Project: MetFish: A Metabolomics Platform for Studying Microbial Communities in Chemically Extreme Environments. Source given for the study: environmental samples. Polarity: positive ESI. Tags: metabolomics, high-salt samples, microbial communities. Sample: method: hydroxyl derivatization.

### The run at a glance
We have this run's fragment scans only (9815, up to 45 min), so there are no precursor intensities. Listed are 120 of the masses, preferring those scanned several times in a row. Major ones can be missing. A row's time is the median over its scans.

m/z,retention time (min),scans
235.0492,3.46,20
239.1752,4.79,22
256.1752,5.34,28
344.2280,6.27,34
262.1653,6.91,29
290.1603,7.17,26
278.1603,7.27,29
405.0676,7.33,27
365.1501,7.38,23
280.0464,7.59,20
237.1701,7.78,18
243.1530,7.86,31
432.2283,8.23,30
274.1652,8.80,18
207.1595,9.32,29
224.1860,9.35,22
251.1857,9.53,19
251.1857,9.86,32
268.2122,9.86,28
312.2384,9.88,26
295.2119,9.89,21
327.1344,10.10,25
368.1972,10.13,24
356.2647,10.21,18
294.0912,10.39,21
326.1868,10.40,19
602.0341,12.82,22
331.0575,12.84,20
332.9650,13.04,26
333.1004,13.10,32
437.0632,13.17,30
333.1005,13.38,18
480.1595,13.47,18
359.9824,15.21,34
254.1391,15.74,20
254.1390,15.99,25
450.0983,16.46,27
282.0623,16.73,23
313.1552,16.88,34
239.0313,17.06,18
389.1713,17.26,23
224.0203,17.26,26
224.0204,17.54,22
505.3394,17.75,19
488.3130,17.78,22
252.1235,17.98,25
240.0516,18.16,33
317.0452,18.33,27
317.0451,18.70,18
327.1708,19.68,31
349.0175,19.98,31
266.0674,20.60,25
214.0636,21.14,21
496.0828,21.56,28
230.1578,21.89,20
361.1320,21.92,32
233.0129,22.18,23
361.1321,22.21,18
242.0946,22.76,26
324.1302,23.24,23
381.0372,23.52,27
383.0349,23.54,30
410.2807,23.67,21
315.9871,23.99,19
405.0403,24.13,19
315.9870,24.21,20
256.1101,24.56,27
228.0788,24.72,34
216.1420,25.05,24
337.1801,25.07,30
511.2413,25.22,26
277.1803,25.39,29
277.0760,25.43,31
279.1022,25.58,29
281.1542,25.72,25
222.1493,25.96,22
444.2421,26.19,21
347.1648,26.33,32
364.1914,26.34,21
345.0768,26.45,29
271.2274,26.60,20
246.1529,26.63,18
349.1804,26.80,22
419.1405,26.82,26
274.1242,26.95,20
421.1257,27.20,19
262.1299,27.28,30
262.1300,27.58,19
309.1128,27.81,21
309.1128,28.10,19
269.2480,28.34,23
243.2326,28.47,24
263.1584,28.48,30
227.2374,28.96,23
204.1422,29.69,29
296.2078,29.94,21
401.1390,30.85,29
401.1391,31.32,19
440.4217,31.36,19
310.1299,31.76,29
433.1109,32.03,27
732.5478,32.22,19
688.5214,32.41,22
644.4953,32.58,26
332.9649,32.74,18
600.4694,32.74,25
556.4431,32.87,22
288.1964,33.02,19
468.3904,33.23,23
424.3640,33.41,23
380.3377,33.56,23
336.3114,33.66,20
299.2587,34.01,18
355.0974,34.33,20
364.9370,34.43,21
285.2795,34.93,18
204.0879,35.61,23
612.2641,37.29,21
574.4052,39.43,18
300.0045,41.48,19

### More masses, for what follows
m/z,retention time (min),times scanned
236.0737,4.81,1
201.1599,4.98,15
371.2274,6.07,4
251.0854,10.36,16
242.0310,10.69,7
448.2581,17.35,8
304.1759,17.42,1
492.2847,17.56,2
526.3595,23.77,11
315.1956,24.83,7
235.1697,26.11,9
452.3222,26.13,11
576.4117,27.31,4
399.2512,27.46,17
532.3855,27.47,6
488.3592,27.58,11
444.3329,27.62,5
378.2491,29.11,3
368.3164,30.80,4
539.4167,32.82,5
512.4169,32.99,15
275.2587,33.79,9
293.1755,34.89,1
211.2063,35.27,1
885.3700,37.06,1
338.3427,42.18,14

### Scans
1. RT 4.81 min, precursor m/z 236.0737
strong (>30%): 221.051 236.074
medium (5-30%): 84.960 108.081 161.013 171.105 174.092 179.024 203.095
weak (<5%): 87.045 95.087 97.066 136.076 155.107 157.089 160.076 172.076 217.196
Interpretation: [M+H]+ of C12H13NO2S; best candidate, uncertain: 5-(dimethylamino)naphthalene-1-sulfinic acid, CN(C)c1cccc2c(S(=O)O)cccc12. Estimated probability 0.61. Class: Naphthalenes.
Peak formulas, by exact mass:
  236.074 = C12H14NO2S+ (precursor)
  221.051 = C11H11NO2S+•
  203.095 = C12H13NO2+•
  174.092 = C11H12NO+ (CH2OS lost)
  172.076 = C11H10NO+ (CH4OS lost)
  171.105 = C12H13N+•
  160.076 = C10H10NO+ (C2H4OS lost)
  136.076 = C8H10NO+ (C4H4OS lost)
  108.081 = C7H10N+
  97.066 = C6H9O+
  95.087 = C7H11+
  87.045 = C4H7O2+
Ranked candidates for C12H13NO2S [M+H]+:
  5-(dimethylamino)naphthalene-1-sulfinic acid, CN(C)c1cccc2c(S(=O)O)cccc12 (0.61)
  N,N-dimethyl-6-sulfonyl-5H-naphthalen-2-amine, CN(C)c1ccc2c(c1)C=CC(=S(=O)=O)C2 (0.04)
  other (0.35)

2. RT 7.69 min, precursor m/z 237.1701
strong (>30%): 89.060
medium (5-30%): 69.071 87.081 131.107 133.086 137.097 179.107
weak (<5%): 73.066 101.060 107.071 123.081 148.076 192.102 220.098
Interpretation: [M+H]+ of C11H24O5; best candidate, uncertain: 2-[2-[2-(2-propoxyethoxy)ethoxy]ethoxy]ethanol, CCCOCCOCCOCCOCCO. Estimated probability 0.68.
Peak formulas, by exact mass:
  137.097 = C9H13O+
  133.086 = C6H13O3+
  131.107 = C7H15O2+
  89.060 = C4H9O2+
  87.081 = C5H11O+
  69.071 = C5H9+
Ranked candidates for C11H24O5 [M+H]+:
  2-[2-[2-(2-propoxyethoxy)ethoxy]ethoxy]ethanol, CCCOCCOCCOCCOCCO (0.68)
  other (0.32)

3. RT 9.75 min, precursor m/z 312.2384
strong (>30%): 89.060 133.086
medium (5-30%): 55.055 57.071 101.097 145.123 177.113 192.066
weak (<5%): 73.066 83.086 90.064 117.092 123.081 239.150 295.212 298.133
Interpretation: Likely 2-[2-[2-[2-(2-butoxyethoxy)ethoxy]ethoxy]ethoxy]ethanol, CCCCOCCOCCOCCOCCOCCO (C14H30O6, [M+NH4]+). Estimated probability 0.75.
Peak formulas, by exact mass:
  145.123 = C8H17O2+ (piece *CCOCCOCCCC)
  133.086 = C6H13O3+ (piece *CCOCCOCCO)
  101.097 = C6H13O+ (piece *CCOCCCC)
  89.060 = C4H9O2+ (piece *CCOCCO)
  73.066 = C4H9O+ (piece *OCCCC)
  57.071 = C4H9+ (piece *CCCC)
  55.055 = C4H7+
Ranked candidates for C14H30O6 [M+NH4]+:
  2-[2-[2-[2-(2-butoxyethoxy)ethoxy]ethoxy]ethoxy]ethanol, CCCCOCCOCCOCCOCCOCCO (0.75)
  other (0.25)

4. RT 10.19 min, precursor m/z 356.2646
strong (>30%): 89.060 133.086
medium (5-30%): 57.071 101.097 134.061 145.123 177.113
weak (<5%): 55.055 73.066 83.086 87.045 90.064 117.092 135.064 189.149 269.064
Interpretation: [M+NH4]+ of C16H34O7; a weak lead is CCCCOCCOCCOCCOCCOCCOCCO or something close to it. Estimated probability 0.53.
Peak formulas, by exact mass:
  177.113 = C8H17O4+
  145.123 = C8H17O2+
  133.086 = C6H13O3+
  101.097 = C6H13O+
  89.060 = C4H9O2+
  83.086 = C6H11+
  73.066 = C4H9O+
  57.071 = C4H9+
  55.055 = C4H7+
Ranked candidates for C16H34O7 [M+NH4]+:
  CCCCOCCOCCOCCOCCOCCOCCO (0.40)
  other (0.60)

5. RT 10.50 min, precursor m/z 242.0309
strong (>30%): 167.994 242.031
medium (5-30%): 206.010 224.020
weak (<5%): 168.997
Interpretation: [M+H]+ of C10H11NO2S2; best candidate, uncertain: 3-(1,3-benzothiazol-2-ylsulfanyl)propane-1,2-diol, OCC(O)CSc1nc2ccccc2s1. Estimated probability 0.69.
Peak formulas, by exact mass:
  242.031 = C10H12NO2S2+ (precursor)
  224.020 = C10H10NOS2+ (H2O lost)
  206.010 = C10H8NS2+ (2 H2O lost)
  167.994 = C7H6NS2+ (C3H6O2 lost)
Ranked candidates for C10H11NO2S2 [M+H]+:
  3-(1,3-benzothiazol-2-ylsulfanyl)propane-1,2-diol, OCC(O)CSc1nc2ccccc2s1 (0.69)
  other (0.31)

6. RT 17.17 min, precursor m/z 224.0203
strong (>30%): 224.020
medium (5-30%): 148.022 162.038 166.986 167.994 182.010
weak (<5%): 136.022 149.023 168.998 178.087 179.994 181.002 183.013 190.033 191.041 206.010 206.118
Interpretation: Likely 1-(1,3-benzothiazol-2-ylsulfanyl)propan-2-one, CC(=O)CSc1nc2ccccc2s1 (C10H9NOS2, [M+H]+). Estimated probability 0.76. Class: Benzothiazoles.
Peak formulas, by exact mass:
  224.020 = C10H10NOS2+ (precursor)
  191.041 = C10H9NOS+•
  190.033 = C10H8NOS+ (H2S lost)
  182.010 = C8H8NS2+ (C2H2O lost)
  181.002 = C8H7NS2+•
  179.994 = C8H6NS2+ (C2H4O lost)
  167.994 = C7H6NS2+ (piece *Sc1nc2ccccc2s1)
  166.986 = C7H5NS2+•
  162.038 = C9H8NS+ (CH2OS lost)
  148.022 = C8H6NS+ (C2H4OS lost)
  136.022 = C7H6NS+ (piece *c1nc2ccccc2s1)
Ranked candidates for C10H9NOS2 [M+H]+:
  1-(1,3-benzothiazol-2-ylsulfanyl)propan-2-one, CC(=O)CSc1nc2ccccc2s1 (0.76)
  other (0.24)

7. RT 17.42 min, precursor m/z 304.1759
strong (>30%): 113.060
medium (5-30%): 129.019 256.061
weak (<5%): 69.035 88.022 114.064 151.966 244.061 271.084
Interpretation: [M+NH4]+ of C14H22O6; best candidate, uncertain: C=C(C)C(=O)OCCOCCOCCOC(=O)C(=C)C. Estimated probability 0.55. Class: Carboxylic acids and derivatives.
Peak formulas, by exact mass:
  129.019 = C5H5O4+
  113.060 = C6H9O2+
Ranked candidates for C14H22O6 [M+NH4]+:
  C=C(C)C(=O)OCCOCCOCCOC(=O)C(=C)C (0.55)
  other (0.45)

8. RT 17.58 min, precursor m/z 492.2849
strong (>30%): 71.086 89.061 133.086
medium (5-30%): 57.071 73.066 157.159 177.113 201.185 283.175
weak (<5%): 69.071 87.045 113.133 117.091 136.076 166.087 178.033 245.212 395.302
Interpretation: [M+NH4]+ of C20H42O10S; a weak lead is CCCCCCCCOCCOCCOCCOCCOCCOCCOS(=O)(=O)O or something close to it. Estimated probability 0.52.
Peak formulas, by exact mass:
  395.302 = C20H43O7+ (H3NO3S lost)
  201.185 = C12H25O2+
  178.033 = C9H8NOS+
  177.113 = C8H17O4+
  157.159 = C10H21O+
  133.086 = C6H13O3+
  113.133 = C8H17+
  89.061 = C4H9O2+
  73.066 = C4H9O+
  71.086 = C5H11+
  57.071 = C4H9+
Ranked candidates for C20H42O10S [M+NH4]+:
  CCCCCCCCOCCOCCOCCOCCOCCOCCOS(=O)(=O)O (0.42)
  other (0.58)

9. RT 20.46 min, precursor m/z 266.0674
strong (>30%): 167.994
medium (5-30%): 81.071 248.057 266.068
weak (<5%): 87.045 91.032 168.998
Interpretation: [M+H]+ of C13H15NOS2; a weak lead is 2-(1,3-benzothiazol-2-ylsulfanyl)cyclohexan-1-ol, OC1CCCCC1Sc1nc2ccccc2s1 or something close to it. Estimated probability 0.52. Class: Benzothiazoles.
Peak formulas, by exact mass:
  266.068 = C13H16NOS2+ (precursor)
  248.057 = C13H14NS2+ (H2O lost)
  167.994 = C7H6NS2+ (C6H10O lost)
  81.071 = C6H9+
Ranked candidates for C13H15NOS2 [M+H]+:
  2-(1,3-benzothiazol-2-ylsulfanyl)cyclohexan-1-ol, OC1CCCCC1Sc1nc2ccccc2s1 (0.40)
  other (0.60)

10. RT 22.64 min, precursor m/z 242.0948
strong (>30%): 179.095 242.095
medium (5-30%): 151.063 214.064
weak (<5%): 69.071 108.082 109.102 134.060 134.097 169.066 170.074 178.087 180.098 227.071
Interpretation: [M+H]+ of C12H16ClNO2; a weak lead is ethyl 4-[2-chloroethyl(methyl)amino]benzoate, CCOC(=O)c1ccc(N(C)CCCl)cc1 or something close to it. Estimated probability 0.52.
Peak formulas, by exact mass:
  242.095 = C12H17ClNO2+ (precursor)
  214.064 = C10H13ClNO2+ (C2H4 lost)
  179.095 = C10H13NO2+•
Ranked candidates for C12H16ClNO2 [M+H]+:
  ethyl 4-[2-chloroethyl(methyl)amino]benzoate, CCOC(=O)c1ccc(N(C)CCCl)cc1 (0.39)
  other (0.61)

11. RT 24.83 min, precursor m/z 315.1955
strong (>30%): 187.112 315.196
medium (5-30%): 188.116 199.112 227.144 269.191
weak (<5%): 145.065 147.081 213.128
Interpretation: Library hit: 1,4a-dimethyl-9-oxo-7-propan-2-yl-3,4,10,10a-tetrahydro-2H-phenanthrene-1-carboxylic acid; C20H26O3; [M+H]+; c1c(C(C)C)ccc2c1C(=O)CC1C(C)(C(=O)O)CCCC21C.
Peak formulas, by exact mass:
  315.196 = C20H27O3+ (precursor)
  227.144 = C16H19O+ (C4H8O2 lost)
  213.128 = C15H17O+
  199.112 = C14H15O+
  187.112 = C13H15O+
  147.081 = C10H11O+
  145.065 = C10H9O+

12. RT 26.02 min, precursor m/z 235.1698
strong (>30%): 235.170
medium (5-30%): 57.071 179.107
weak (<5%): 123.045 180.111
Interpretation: [M+H]+ of C15H22O2; a weak lead is 3,5-Ditert-butyl-4-hydroxybenzaldehyde, CC(C)(C)c1cc(C=O)cc(C(C)(C)C)c1O or something close to it. Estimated probability 0.59.
Peak formulas, by exact mass:
  235.170 = C15H23O2+ (precursor)
  179.107 = C11H15O2+ (C4H8 lost)
  57.071 = C4H9+
Ranked candidates for C15H22O2 [M+H]+:
  3,5-Ditert-butyl-4-hydroxybenzaldehyde, CC(C)(C)c1cc(C=O)cc(C(C)(C)C)c1O (0.44)
  3,5-Di-tert-butylsalicylaldehyde, CC(C)(C)c1cc(C=O)c(O)c(C(C)(C)C)c1 (0.06)
  other (0.50)

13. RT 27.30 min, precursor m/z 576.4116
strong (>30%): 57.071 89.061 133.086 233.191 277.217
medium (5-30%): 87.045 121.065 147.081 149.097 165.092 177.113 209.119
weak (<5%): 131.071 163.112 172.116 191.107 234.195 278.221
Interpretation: [M+NH4]+ of C30H54O9; a weak lead is Anapoe-X-114, CC(C)(C)CC(C)(C)c1ccc(OCCOCCOCCOCCOCCOCCOCCOCCO)cc1 or something close to it. Estimated probability 0.52.
Peak formulas, by exact mass:
  277.217 = C18H29O2+
  233.191 = C16H25O+
  209.119 = C12H17O3+
  177.113 = C8H17O4+
  165.092 = C10H13O2+
  149.097 = C10H13O+
  147.081 = C10H11O+
  133.086 = C6H13O3+
  121.065 = C8H9O+
  89.061 = C4H9O2+
  87.045 = C4H7O2+
  57.071 = C4H9+
Ranked candidates for C30H54O9 [M+NH4]+:
  Anapoe-X-114, CC(C)(C)CC(C)(C)c1ccc(OCCOCCOCCOCCOCCOCCOCCOCCO)cc1 (0.33)
  CCCCCCCCc1ccc(OCCOCCOCCOCCOCCOCCOCCOCCO)cc1 (0.11)
  other (0.56)

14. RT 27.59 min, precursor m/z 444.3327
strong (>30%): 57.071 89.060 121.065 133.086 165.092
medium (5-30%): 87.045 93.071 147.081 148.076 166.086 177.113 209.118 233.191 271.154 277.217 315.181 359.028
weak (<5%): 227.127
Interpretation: [M+NH4]+ of C24H42O6; a weak lead is CC(C)(C)CC(C)(C)c1ccc(OCCOCCOCCOCCOCCO)cc1 or something close to it. Estimated probability 0.52.
Peak formulas, by exact mass:
  315.181 = C16H27O6+
  233.191 = C16H25O+
  209.118 = C12H17O3+
  166.086 = C9H12NO2+
  165.092 = C10H13O2+
  147.081 = C10H11O+
  121.065 = C8H9O+
  93.071 = C7H9+
  87.045 = C4H7O2+
  57.071 = C4H9+
Ranked candidates for C24H42O6 [M+NH4]+:
  CC(C)(C)CC(C)(C)c1ccc(OCCOCCOCCOCCOCCO)cc1 (0.44)
  other (0.56)

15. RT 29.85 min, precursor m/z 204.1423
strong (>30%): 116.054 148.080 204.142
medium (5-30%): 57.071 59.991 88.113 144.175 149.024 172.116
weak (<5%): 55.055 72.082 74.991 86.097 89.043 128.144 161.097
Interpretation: [M+H]+ of C10H21NOS; a weak lead is O-methyl N,N-dibutylcarbamothioate, CCCCN(CCCC)C(=S)OC or something close to it. Estimated probability 0.51. Class: Organonitrogen compounds.
Peak formulas, by exact mass:
  204.142 = C10H22NOS+ (precursor)
  172.116 = C9H18NS+ (CH4O lost)
  148.080 = C6H14NOS+ (C4H8 lost)
  144.175 = C9H22N+ (COS lost)
  128.144 = C8H18N+ (C2H4OS lost)
  116.054 = C5H10NS+ (C5H12O lost)
  89.043 = C4H9S+
  88.113 = C5H14N+
  74.991 = C2H3OS+
  59.991 = CH2NS+
  57.071 = C4H9+
  55.055 = C4H7+
Ranked candidates for C10H21NOS [M+H]+:
  O-methyl N,N-dibutylcarbamothioate, CCCCN(CCCC)C(=S)OC (0.40)
  other (0.60)

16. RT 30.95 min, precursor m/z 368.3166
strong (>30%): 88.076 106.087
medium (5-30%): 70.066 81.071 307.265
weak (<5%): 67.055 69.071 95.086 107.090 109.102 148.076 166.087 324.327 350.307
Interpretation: Lipid FA 18:2 amide of diethanolamine (C22H41NO3, [M+H]+); chains and positions are not fixed. Estimated probability 0.97.
Peak formulas, by exact mass:
  350.307 = C22H40NO2+ (H2O lost)
  307.265 = C20H35O2+ (C2H7NO lost)
  106.087 = C4H12NO2+
  95.086 = C7H11+
  88.076 = C4H10NO+
  81.071 = C6H9+
  70.066 = C4H8N+

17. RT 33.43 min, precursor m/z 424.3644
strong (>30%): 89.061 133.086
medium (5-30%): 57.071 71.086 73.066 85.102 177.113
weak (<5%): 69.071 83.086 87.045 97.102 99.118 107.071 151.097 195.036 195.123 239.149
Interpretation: [M+NH4]+ of C22H46O6; a weak lead is Laureth-5, CCCCCCCCCCCCOCCOCCOCCOCCOCCO or something close to it. Estimated probability 0.56.
Peak formulas, by exact mass:
  85.102 = C6H13+
  73.066 = C4H9O+
  71.086 = C5H11+
  57.071 = C4H9+

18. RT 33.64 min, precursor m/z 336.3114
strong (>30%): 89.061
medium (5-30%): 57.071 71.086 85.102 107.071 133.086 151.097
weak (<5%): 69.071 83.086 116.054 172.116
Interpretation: [M+NH4]+ of C18H38O4: Triethylene Glycol Monododecyl Ether, CCCCCCCCCCCCOCCOCCOCCO, or an isomer much like it. Estimated probability 0.97.
Peak formulas, by exact mass:
  151.097 = C6H15O4+
  107.071 = C4H11O3+
  85.102 = C6H13+
  71.086 = C5H11+
  57.071 = C4H9+
Ranked candidates for C18H38O4 [M+NH4]+:
  Triethylene Glycol Monododecyl Ether, CCCCCCCCCCCCOCCOCCOCCO (0.39)
  2-[2-[2-(10-methylundecoxy)ethoxy]ethoxy]ethanol, CC(C)CCCCCCCCCOCCOCCOCCO (0.03)
  other (0.58)

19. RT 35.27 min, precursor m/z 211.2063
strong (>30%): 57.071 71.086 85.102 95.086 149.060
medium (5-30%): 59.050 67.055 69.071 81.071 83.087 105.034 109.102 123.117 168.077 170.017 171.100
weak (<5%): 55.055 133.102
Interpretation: [M+H-H2O]+ of C14H28O2; a weak lead is Myristic acid, CCCCCCCCCCCCCC(=O)O or something close to it. Estimated probability 0.53. Class: Fatty Acyls.
Peak formulas, by exact mass:
  123.117 = C9H15+ (C5H12O lost)
  109.102 = C8H13+
  95.086 = C7H11+
  85.102 = C6H13+
  83.087 = C6H11+
  81.071 = C6H9+
  71.086 = C5H11+
  69.071 = C5H9+
  67.055 = C5H7+
  59.050 = C3H7O+
  57.071 = C4H9+
  55.055 = C4H7+
Ranked candidates for C14H28O2 [M+H-H2O]+:
  Myristic acid, CCCCCCCCCCCCCC(=O)O (0.32)
  2-hydroxytetradecan-5-one, CCCCCCCCCC(=O)CCC(C)O (0.08)
  1-hydroxytetradecan-4-one, CCCCCCCCCCC(=O)CCCO (0.05)
  other (0.55)

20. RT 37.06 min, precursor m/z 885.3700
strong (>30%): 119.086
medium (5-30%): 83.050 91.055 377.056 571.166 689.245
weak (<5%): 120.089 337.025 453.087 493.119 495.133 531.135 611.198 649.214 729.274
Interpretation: [M+H]+ of C53H58O8P2; a weak lead is CC(C)(c1ccccc1)c1ccc(OP2(=O)OCC3(CO2)COP(=O)(Oc2ccc(C(C)(C)c4ccccc4)cc2C(C)(C)c2ccccc2)OC3)c(C(C)(C)c2ccccc2)c1 or something close to it. Estimated probability 0.50.
Peak formulas, by exact mass:
  689.245 = C38H43O8P2+
  649.214 = C35H39O8P2+
  571.166 = C29H33O8P2+
  377.056 = C14H19O8P2+
  119.086 = C9H11+
  91.055 = C7H7+
  83.050 = C5H7O+
Ranked candidates for C53H58O8P2 [M+H]+:
  CC(C)(c1ccccc1)c1ccc(OP2(=O)OCC3(CO2)COP(=O)(Oc2ccc(C(C)(C)c4ccccc4)cc2C(C)(C)c2ccccc2)OC3)c(C(C)(C)c2ccccc2)c1 (0.35)
  other (0.65)

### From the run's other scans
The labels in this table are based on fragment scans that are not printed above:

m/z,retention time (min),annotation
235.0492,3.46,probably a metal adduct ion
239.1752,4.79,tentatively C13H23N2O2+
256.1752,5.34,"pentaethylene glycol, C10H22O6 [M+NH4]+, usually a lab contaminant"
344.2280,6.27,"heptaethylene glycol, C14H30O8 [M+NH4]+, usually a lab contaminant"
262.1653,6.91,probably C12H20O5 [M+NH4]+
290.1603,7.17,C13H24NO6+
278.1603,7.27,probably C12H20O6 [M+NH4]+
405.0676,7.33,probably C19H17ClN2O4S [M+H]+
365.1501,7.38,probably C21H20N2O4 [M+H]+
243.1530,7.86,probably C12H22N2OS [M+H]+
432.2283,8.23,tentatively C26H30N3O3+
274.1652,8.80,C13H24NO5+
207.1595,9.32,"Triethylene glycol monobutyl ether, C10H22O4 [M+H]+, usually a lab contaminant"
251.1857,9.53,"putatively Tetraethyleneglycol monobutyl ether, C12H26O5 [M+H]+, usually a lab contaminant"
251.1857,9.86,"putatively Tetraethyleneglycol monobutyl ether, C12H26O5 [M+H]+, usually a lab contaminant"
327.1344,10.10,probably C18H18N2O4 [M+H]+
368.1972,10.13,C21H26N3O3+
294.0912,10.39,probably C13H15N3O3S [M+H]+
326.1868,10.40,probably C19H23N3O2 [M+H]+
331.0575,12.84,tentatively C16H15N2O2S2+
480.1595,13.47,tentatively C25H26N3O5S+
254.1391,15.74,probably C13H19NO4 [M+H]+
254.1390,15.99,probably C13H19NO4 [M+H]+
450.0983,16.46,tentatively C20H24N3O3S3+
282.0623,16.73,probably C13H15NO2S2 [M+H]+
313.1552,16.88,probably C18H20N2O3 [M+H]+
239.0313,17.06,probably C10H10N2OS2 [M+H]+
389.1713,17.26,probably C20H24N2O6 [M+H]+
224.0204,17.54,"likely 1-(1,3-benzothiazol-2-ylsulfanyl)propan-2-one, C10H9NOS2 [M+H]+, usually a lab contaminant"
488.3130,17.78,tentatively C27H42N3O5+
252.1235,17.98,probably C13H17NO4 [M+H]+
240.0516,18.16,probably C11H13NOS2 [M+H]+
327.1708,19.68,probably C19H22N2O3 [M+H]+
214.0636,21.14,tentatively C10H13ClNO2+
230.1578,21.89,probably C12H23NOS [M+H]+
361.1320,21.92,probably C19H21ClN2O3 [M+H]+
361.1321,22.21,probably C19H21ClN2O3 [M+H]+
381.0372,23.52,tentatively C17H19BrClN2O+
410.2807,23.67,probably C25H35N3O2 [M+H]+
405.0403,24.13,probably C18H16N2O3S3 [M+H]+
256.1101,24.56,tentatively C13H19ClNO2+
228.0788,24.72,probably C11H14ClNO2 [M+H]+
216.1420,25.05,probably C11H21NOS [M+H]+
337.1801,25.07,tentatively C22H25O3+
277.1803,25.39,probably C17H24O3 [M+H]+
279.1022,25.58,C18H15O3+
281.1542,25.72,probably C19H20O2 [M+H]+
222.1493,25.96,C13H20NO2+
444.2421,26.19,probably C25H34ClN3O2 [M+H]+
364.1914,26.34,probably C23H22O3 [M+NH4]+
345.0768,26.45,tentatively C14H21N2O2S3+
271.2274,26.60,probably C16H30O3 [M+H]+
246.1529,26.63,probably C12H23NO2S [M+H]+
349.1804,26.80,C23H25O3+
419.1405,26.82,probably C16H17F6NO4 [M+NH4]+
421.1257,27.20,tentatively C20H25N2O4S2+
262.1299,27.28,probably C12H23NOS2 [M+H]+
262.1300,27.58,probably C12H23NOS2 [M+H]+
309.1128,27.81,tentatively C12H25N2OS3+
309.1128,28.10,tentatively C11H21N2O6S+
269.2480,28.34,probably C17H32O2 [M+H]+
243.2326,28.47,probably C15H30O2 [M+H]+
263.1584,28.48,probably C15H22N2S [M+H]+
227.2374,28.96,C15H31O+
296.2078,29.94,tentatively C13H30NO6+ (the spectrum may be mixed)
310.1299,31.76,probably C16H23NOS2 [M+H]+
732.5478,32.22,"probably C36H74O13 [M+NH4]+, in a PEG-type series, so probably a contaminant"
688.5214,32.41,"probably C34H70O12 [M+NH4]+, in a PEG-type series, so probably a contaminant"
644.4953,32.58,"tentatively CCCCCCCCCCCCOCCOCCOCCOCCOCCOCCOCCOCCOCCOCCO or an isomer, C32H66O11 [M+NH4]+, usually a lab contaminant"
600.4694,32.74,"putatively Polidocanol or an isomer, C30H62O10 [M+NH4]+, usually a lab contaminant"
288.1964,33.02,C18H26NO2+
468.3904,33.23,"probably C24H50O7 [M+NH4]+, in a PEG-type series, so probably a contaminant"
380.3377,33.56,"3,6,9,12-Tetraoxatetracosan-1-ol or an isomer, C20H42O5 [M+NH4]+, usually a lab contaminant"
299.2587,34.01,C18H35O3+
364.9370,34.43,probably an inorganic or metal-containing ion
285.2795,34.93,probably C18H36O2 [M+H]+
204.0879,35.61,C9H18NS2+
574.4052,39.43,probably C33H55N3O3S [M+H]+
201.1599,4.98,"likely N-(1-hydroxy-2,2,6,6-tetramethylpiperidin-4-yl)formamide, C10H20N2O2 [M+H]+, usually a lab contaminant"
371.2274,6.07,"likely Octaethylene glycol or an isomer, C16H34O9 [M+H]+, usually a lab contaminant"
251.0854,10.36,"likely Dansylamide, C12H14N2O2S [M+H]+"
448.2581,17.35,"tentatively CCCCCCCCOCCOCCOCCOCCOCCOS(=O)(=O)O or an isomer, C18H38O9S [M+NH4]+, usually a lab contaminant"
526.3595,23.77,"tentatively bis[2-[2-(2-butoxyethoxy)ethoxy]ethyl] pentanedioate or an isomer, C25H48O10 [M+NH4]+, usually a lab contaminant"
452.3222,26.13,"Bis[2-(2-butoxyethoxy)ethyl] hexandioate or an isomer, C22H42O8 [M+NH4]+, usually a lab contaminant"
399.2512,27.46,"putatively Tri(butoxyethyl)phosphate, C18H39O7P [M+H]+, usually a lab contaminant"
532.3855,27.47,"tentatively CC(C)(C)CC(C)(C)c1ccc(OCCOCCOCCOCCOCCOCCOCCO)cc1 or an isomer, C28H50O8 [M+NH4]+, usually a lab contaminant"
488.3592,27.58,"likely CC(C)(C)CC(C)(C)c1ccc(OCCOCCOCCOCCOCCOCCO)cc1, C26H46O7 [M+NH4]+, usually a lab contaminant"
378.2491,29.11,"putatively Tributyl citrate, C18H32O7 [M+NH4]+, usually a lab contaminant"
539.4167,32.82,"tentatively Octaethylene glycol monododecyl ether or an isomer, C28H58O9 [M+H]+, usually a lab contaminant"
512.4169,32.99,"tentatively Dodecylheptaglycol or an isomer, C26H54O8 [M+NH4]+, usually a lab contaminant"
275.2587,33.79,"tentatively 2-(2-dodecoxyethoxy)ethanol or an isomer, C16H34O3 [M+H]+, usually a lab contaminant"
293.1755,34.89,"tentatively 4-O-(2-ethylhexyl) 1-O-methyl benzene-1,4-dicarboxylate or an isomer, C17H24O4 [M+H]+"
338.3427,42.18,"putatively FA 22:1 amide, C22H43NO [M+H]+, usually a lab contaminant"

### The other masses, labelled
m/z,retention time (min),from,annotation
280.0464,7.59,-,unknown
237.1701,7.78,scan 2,"tentatively 2-[2-[2-(2-propoxyethoxy)ethoxy]ethoxy]ethanol, C11H24O5 [M+H]+, usually a lab contaminant"
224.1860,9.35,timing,"probably [M+NH4]+ of the molecule that gives 207.1595 (Triethylene glycol monobutyl ether), usually a lab contaminant"
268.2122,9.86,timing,"probably [M+NH4]+ of the molecule that gives 251.1857 (putatively Tetraethyleneglycol monobutyl ether), usually a lab contaminant"
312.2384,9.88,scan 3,"likely 2-[2-[2-[2-(2-butoxyethoxy)ethoxy]ethoxy]ethoxy]ethanol, C14H30O6 [M+NH4]+, usually a lab contaminant"
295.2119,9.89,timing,"probably [M+H]+ of the molecule that gives 312.2384 (C14H30O6), usually a lab contaminant"
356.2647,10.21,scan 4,"tentatively CCCCOCCOCCOCCOCCOCCOCCO or an isomer, C16H34O7 [M+NH4]+, usually a lab contaminant"
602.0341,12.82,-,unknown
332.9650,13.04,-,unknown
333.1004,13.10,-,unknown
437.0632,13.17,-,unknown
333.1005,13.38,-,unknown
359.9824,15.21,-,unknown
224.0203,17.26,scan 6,"likely 1-(1,3-benzothiazol-2-ylsulfanyl)propan-2-one, C10H9NOS2 [M+H]+, usually a lab contaminant"
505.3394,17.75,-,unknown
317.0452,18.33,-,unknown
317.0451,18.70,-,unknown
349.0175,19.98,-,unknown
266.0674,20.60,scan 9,"tentatively 2-(1,3-benzothiazol-2-ylsulfanyl)cyclohexan-1-ol or an isomer, C13H15NOS2 [M+H]+, usually a lab contaminant"
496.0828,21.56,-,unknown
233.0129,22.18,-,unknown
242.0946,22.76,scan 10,"tentatively ethyl 4-[2-chloroethyl(methyl)amino]benzoate or an isomer, C12H16ClNO2 [M+H]+"
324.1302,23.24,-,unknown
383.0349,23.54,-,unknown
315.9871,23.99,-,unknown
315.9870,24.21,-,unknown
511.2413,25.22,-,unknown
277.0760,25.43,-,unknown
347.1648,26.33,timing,probably [M+H]+ of the molecule that gives 364.1914 (C23H22O3)
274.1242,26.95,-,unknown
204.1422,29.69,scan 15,"tentatively O-methyl N,N-dibutylcarbamothioate or an isomer, C10H21NOS [M+H]+, usually a lab contaminant"
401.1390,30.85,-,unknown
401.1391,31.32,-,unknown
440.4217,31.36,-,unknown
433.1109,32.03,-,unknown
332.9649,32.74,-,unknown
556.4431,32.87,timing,"probably [M+NH4]+ of the molecule that gives 539.4167 (tentatively Octaethylene glycol monododecyl ether or an isomer), usually a lab contaminant"
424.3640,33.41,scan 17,"tentatively Laureth-5 or an isomer, C22H46O6 [M+NH4]+, usually a lab contaminant"
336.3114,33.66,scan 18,"Triethylene Glycol Monododecyl Ether or an isomer, C18H38O4 [M+NH4]+, usually a lab contaminant"
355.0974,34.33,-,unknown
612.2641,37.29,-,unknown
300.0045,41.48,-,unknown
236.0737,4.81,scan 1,"tentatively 5-(dimethylamino)naphthalene-1-sulfinic acid, C12H13NO2S [M+H]+"
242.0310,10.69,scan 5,"tentatively 3-(1,3-benzothiazol-2-ylsulfanyl)propane-1,2-diol, C10H11NO2S2 [M+H]+, usually a lab contaminant"
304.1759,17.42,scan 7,"tentatively C=C(C)C(=O)OCCOCCOCCOC(=O)C(=C)C, C14H22O6 [M+NH4]+, usually a lab contaminant"
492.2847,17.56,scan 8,"tentatively CCCCCCCCOCCOCCOCCOCCOCCOCCOS(=O)(=O)O or an isomer, C20H42O10S [M+NH4]+, usually a lab contaminant"
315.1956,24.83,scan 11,"putatively 1,4a-dimethyl-9-oxo-7-propan-2-yl-3,4,10,10a-tetrahydro-2H-phenanthrene-1-carboxylic acid, C20H26O3 [M+H]+"
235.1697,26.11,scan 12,"tentatively 3,5-Ditert-butyl-4-hydroxybenzaldehyde or an isomer, C15H22O2 [M+H]+, usually a lab contaminant"
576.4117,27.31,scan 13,"tentatively Anapoe-X-114 or an isomer, C30H54O9 [M+NH4]+, usually a lab contaminant"
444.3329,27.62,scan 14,"tentatively CC(C)(C)CC(C)(C)c1ccc(OCCOCCOCCOCCOCCO)cc1 or an isomer, C24H42O6 [M+NH4]+, usually a lab contaminant"
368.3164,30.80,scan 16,"FA 18:2 amide of diethanolamine, C22H41NO3 [M+H]+, usually a lab contaminant"
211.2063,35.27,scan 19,"tentatively Myristic acid or an isomer, C14H28O2 [M+H-H2O]+"
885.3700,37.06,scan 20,"tentatively CC(C)(c1ccccc1)c1ccc(OP2(=O)OCC3(CO2)COP(=O)(Oc2ccc(C(C)(C)c4ccccc4)cc2C(C)(C)c2ccccc2)OC3)c(C(C)(C)c2ccccc2)c1 or an isomer, C53H58O8P2 [M+H]+, usually a lab contaminant"

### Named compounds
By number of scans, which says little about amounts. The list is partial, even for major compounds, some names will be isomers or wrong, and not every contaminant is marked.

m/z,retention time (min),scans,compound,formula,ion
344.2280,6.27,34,"heptaethylene glycol, usually a lab contaminant",C14H30O8,[M+NH4]+
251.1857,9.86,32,"putatively Tetraethyleneglycol monobutyl ether, usually a lab contaminant",C12H26O5,[M+H]+
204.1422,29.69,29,"tentatively O-methyl N,N-dibutylcarbamothioate or an isomer, usually a lab contaminant",C10H21NOS,[M+H]+
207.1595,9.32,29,"Triethylene glycol monobutyl ether, usually a lab contaminant",C10H22O4,[M+H]+
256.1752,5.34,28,"pentaethylene glycol, usually a lab contaminant",C10H22O6,[M+NH4]+
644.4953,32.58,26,"tentatively CCCCCCCCCCCCOCCOCCOCCOCCOCCOCCOCCOCCOCCOCCO or an isomer, usually a lab contaminant",C32H66O11,[M+NH4]+
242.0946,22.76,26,tentatively ethyl 4-[2-chloroethyl(methyl)amino]benzoate or an isomer,C12H16ClNO2,[M+H]+
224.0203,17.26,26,"likely 1-(1,3-benzothiazol-2-ylsulfanyl)propan-2-one, usually a lab contaminant",C10H9NOS2,[M+H]+
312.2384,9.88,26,"likely 2-[2-[2-[2-(2-butoxyethoxy)ethoxy]ethoxy]ethoxy]ethanol, usually a lab contaminant",C14H30O6,[M+NH4]+
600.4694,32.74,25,"putatively Polidocanol or an isomer, usually a lab contaminant",C30H62O10,[M+NH4]+
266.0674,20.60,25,"tentatively 2-(1,3-benzothiazol-2-ylsulfanyl)cyclohexan-1-ol or an isomer, usually a lab contaminant",C13H15NOS2,[M+H]+
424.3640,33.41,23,"tentatively Laureth-5 or an isomer, usually a lab contaminant",C22H46O6,[M+NH4]+
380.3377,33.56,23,"3,6,9,12-Tetraoxatetracosan-1-ol or an isomer, usually a lab contaminant",C20H42O5,[M+NH4]+
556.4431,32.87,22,"tentatively Octaethylene glycol monododecyl ether or an isomer, usually a lab contaminant",C28H58O9,probably [M+NH4]+
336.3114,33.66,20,"Triethylene Glycol Monododecyl Ether or an isomer, usually a lab contaminant",C18H38O4,[M+NH4]+
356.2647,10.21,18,"tentatively CCCCOCCOCCOCCOCCOCCOCCO or an isomer, usually a lab contaminant",C16H34O7,[M+NH4]+
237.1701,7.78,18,"tentatively 2-[2-[2-(2-propoxyethoxy)ethoxy]ethoxy]ethanol, usually a lab contaminant",C11H24O5,[M+H]+
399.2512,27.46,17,"putatively Tri(butoxyethyl)phosphate, usually a lab contaminant",C18H39O7P,[M+H]+
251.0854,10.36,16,likely Dansylamide,C12H14N2O2S,[M+H]+
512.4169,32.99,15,"tentatively Dodecylheptaglycol or an isomer, usually a lab contaminant",C26H54O8,[M+NH4]+
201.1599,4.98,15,"likely N-(1-hydroxy-2,2,6,6-tetramethylpiperidin-4-yl)formamide, usually a lab contaminant",C10H20N2O2,[M+H]+
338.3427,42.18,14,"putatively FA 22:1 amide, usually a lab contaminant",C22H43NO,[M+H]+
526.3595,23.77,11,"tentatively bis[2-[2-(2-butoxyethoxy)ethoxy]ethyl] pentanedioate or an isomer, usually a lab contaminant",C25H48O10,[M+NH4]+
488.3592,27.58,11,"likely CC(C)(C)CC(C)(C)c1ccc(OCCOCCOCCOCCOCCOCCO)cc1, usually a lab contaminant",C26H46O7,[M+NH4]+
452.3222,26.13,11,"Bis[2-(2-butoxyethoxy)ethyl] hexandioate or an isomer, usually a lab contaminant",C22H42O8,[M+NH4]+
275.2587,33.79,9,"tentatively 2-(2-dodecoxyethoxy)ethanol or an isomer, usually a lab contaminant",C16H34O3,[M+H]+
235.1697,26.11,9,"tentatively 3,5-Ditert-butyl-4-hydroxybenzaldehyde or an isomer, usually a lab contaminant",C15H22O2,[M+H]+
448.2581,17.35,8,"tentatively CCCCCCCCOCCOCCOCCOCCOCCOS(=O)(=O)O or an isomer, usually a lab contaminant",C18H38O9S,[M+NH4]+
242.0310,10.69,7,"tentatively 3-(1,3-benzothiazol-2-ylsulfanyl)propane-1,2-diol, usually a lab contaminant",C10H11NO2S2,[M+H]+
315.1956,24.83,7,"putatively 1,4a-dimethyl-9-oxo-7-propan-2-yl-3,4,10,10a-tetrahydro-2H-phenanthrene-1-carboxylic acid",C20H26O3,[M+H]+
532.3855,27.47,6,"tentatively CC(C)(C)CC(C)(C)c1ccc(OCCOCCOCCOCCOCCOCCOCCO)cc1 or an isomer, usually a lab contaminant",C28H50O8,[M+NH4]+
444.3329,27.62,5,"tentatively CC(C)(C)CC(C)(C)c1ccc(OCCOCCOCCOCCOCCO)cc1 or an isomer, usually a lab contaminant",C24H42O6,[M+NH4]+
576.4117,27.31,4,"tentatively Anapoe-X-114 or an isomer, usually a lab contaminant",C30H54O9,[M+NH4]+
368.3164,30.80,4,"FA 18:2 amide of diethanolamine, usually a lab contaminant",C22H41NO3,[M+H]+
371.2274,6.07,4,"likely Octaethylene glycol or an isomer, usually a lab contaminant",C16H34O9,[M+H]+
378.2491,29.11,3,"putatively Tributyl citrate, usually a lab contaminant",C18H32O7,[M+NH4]+
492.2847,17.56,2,"tentatively CCCCCCCCOCCOCCOCCOCCOCCOCCOS(=O)(=O)O or an isomer, usually a lab contaminant",C20H42O10S,[M+NH4]+
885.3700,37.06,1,"tentatively CC(C)(c1ccccc1)c1ccc(OP2(=O)OCC3(CO2)COP(=O)(Oc2ccc(C(C)(C)c4ccccc4)cc2C(C)(C)c2ccccc2)OC3)c(C(C)(C)c2ccccc2)c1 or an isomer, usually a lab contaminant",C53H58O8P2,[M+H]+
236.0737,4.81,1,tentatively 5-(dimethylamino)naphthalene-1-sulfinic acid,C12H13NO2S,[M+H]+
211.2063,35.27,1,tentatively Myristic acid or an isomer,C14H28O2,[M+H-H2O]+
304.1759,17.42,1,"tentatively C=C(C)C(=O)OCCOCCOCCOC(=O)C(=C)C, usually a lab contaminant",C14H22O6,[M+NH4]+
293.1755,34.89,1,"tentatively 4-O-(2-ethylhexyl) 1-O-methyl benzene-1,4-dicarboxylate or an isomer",C17H24O4,[M+H]+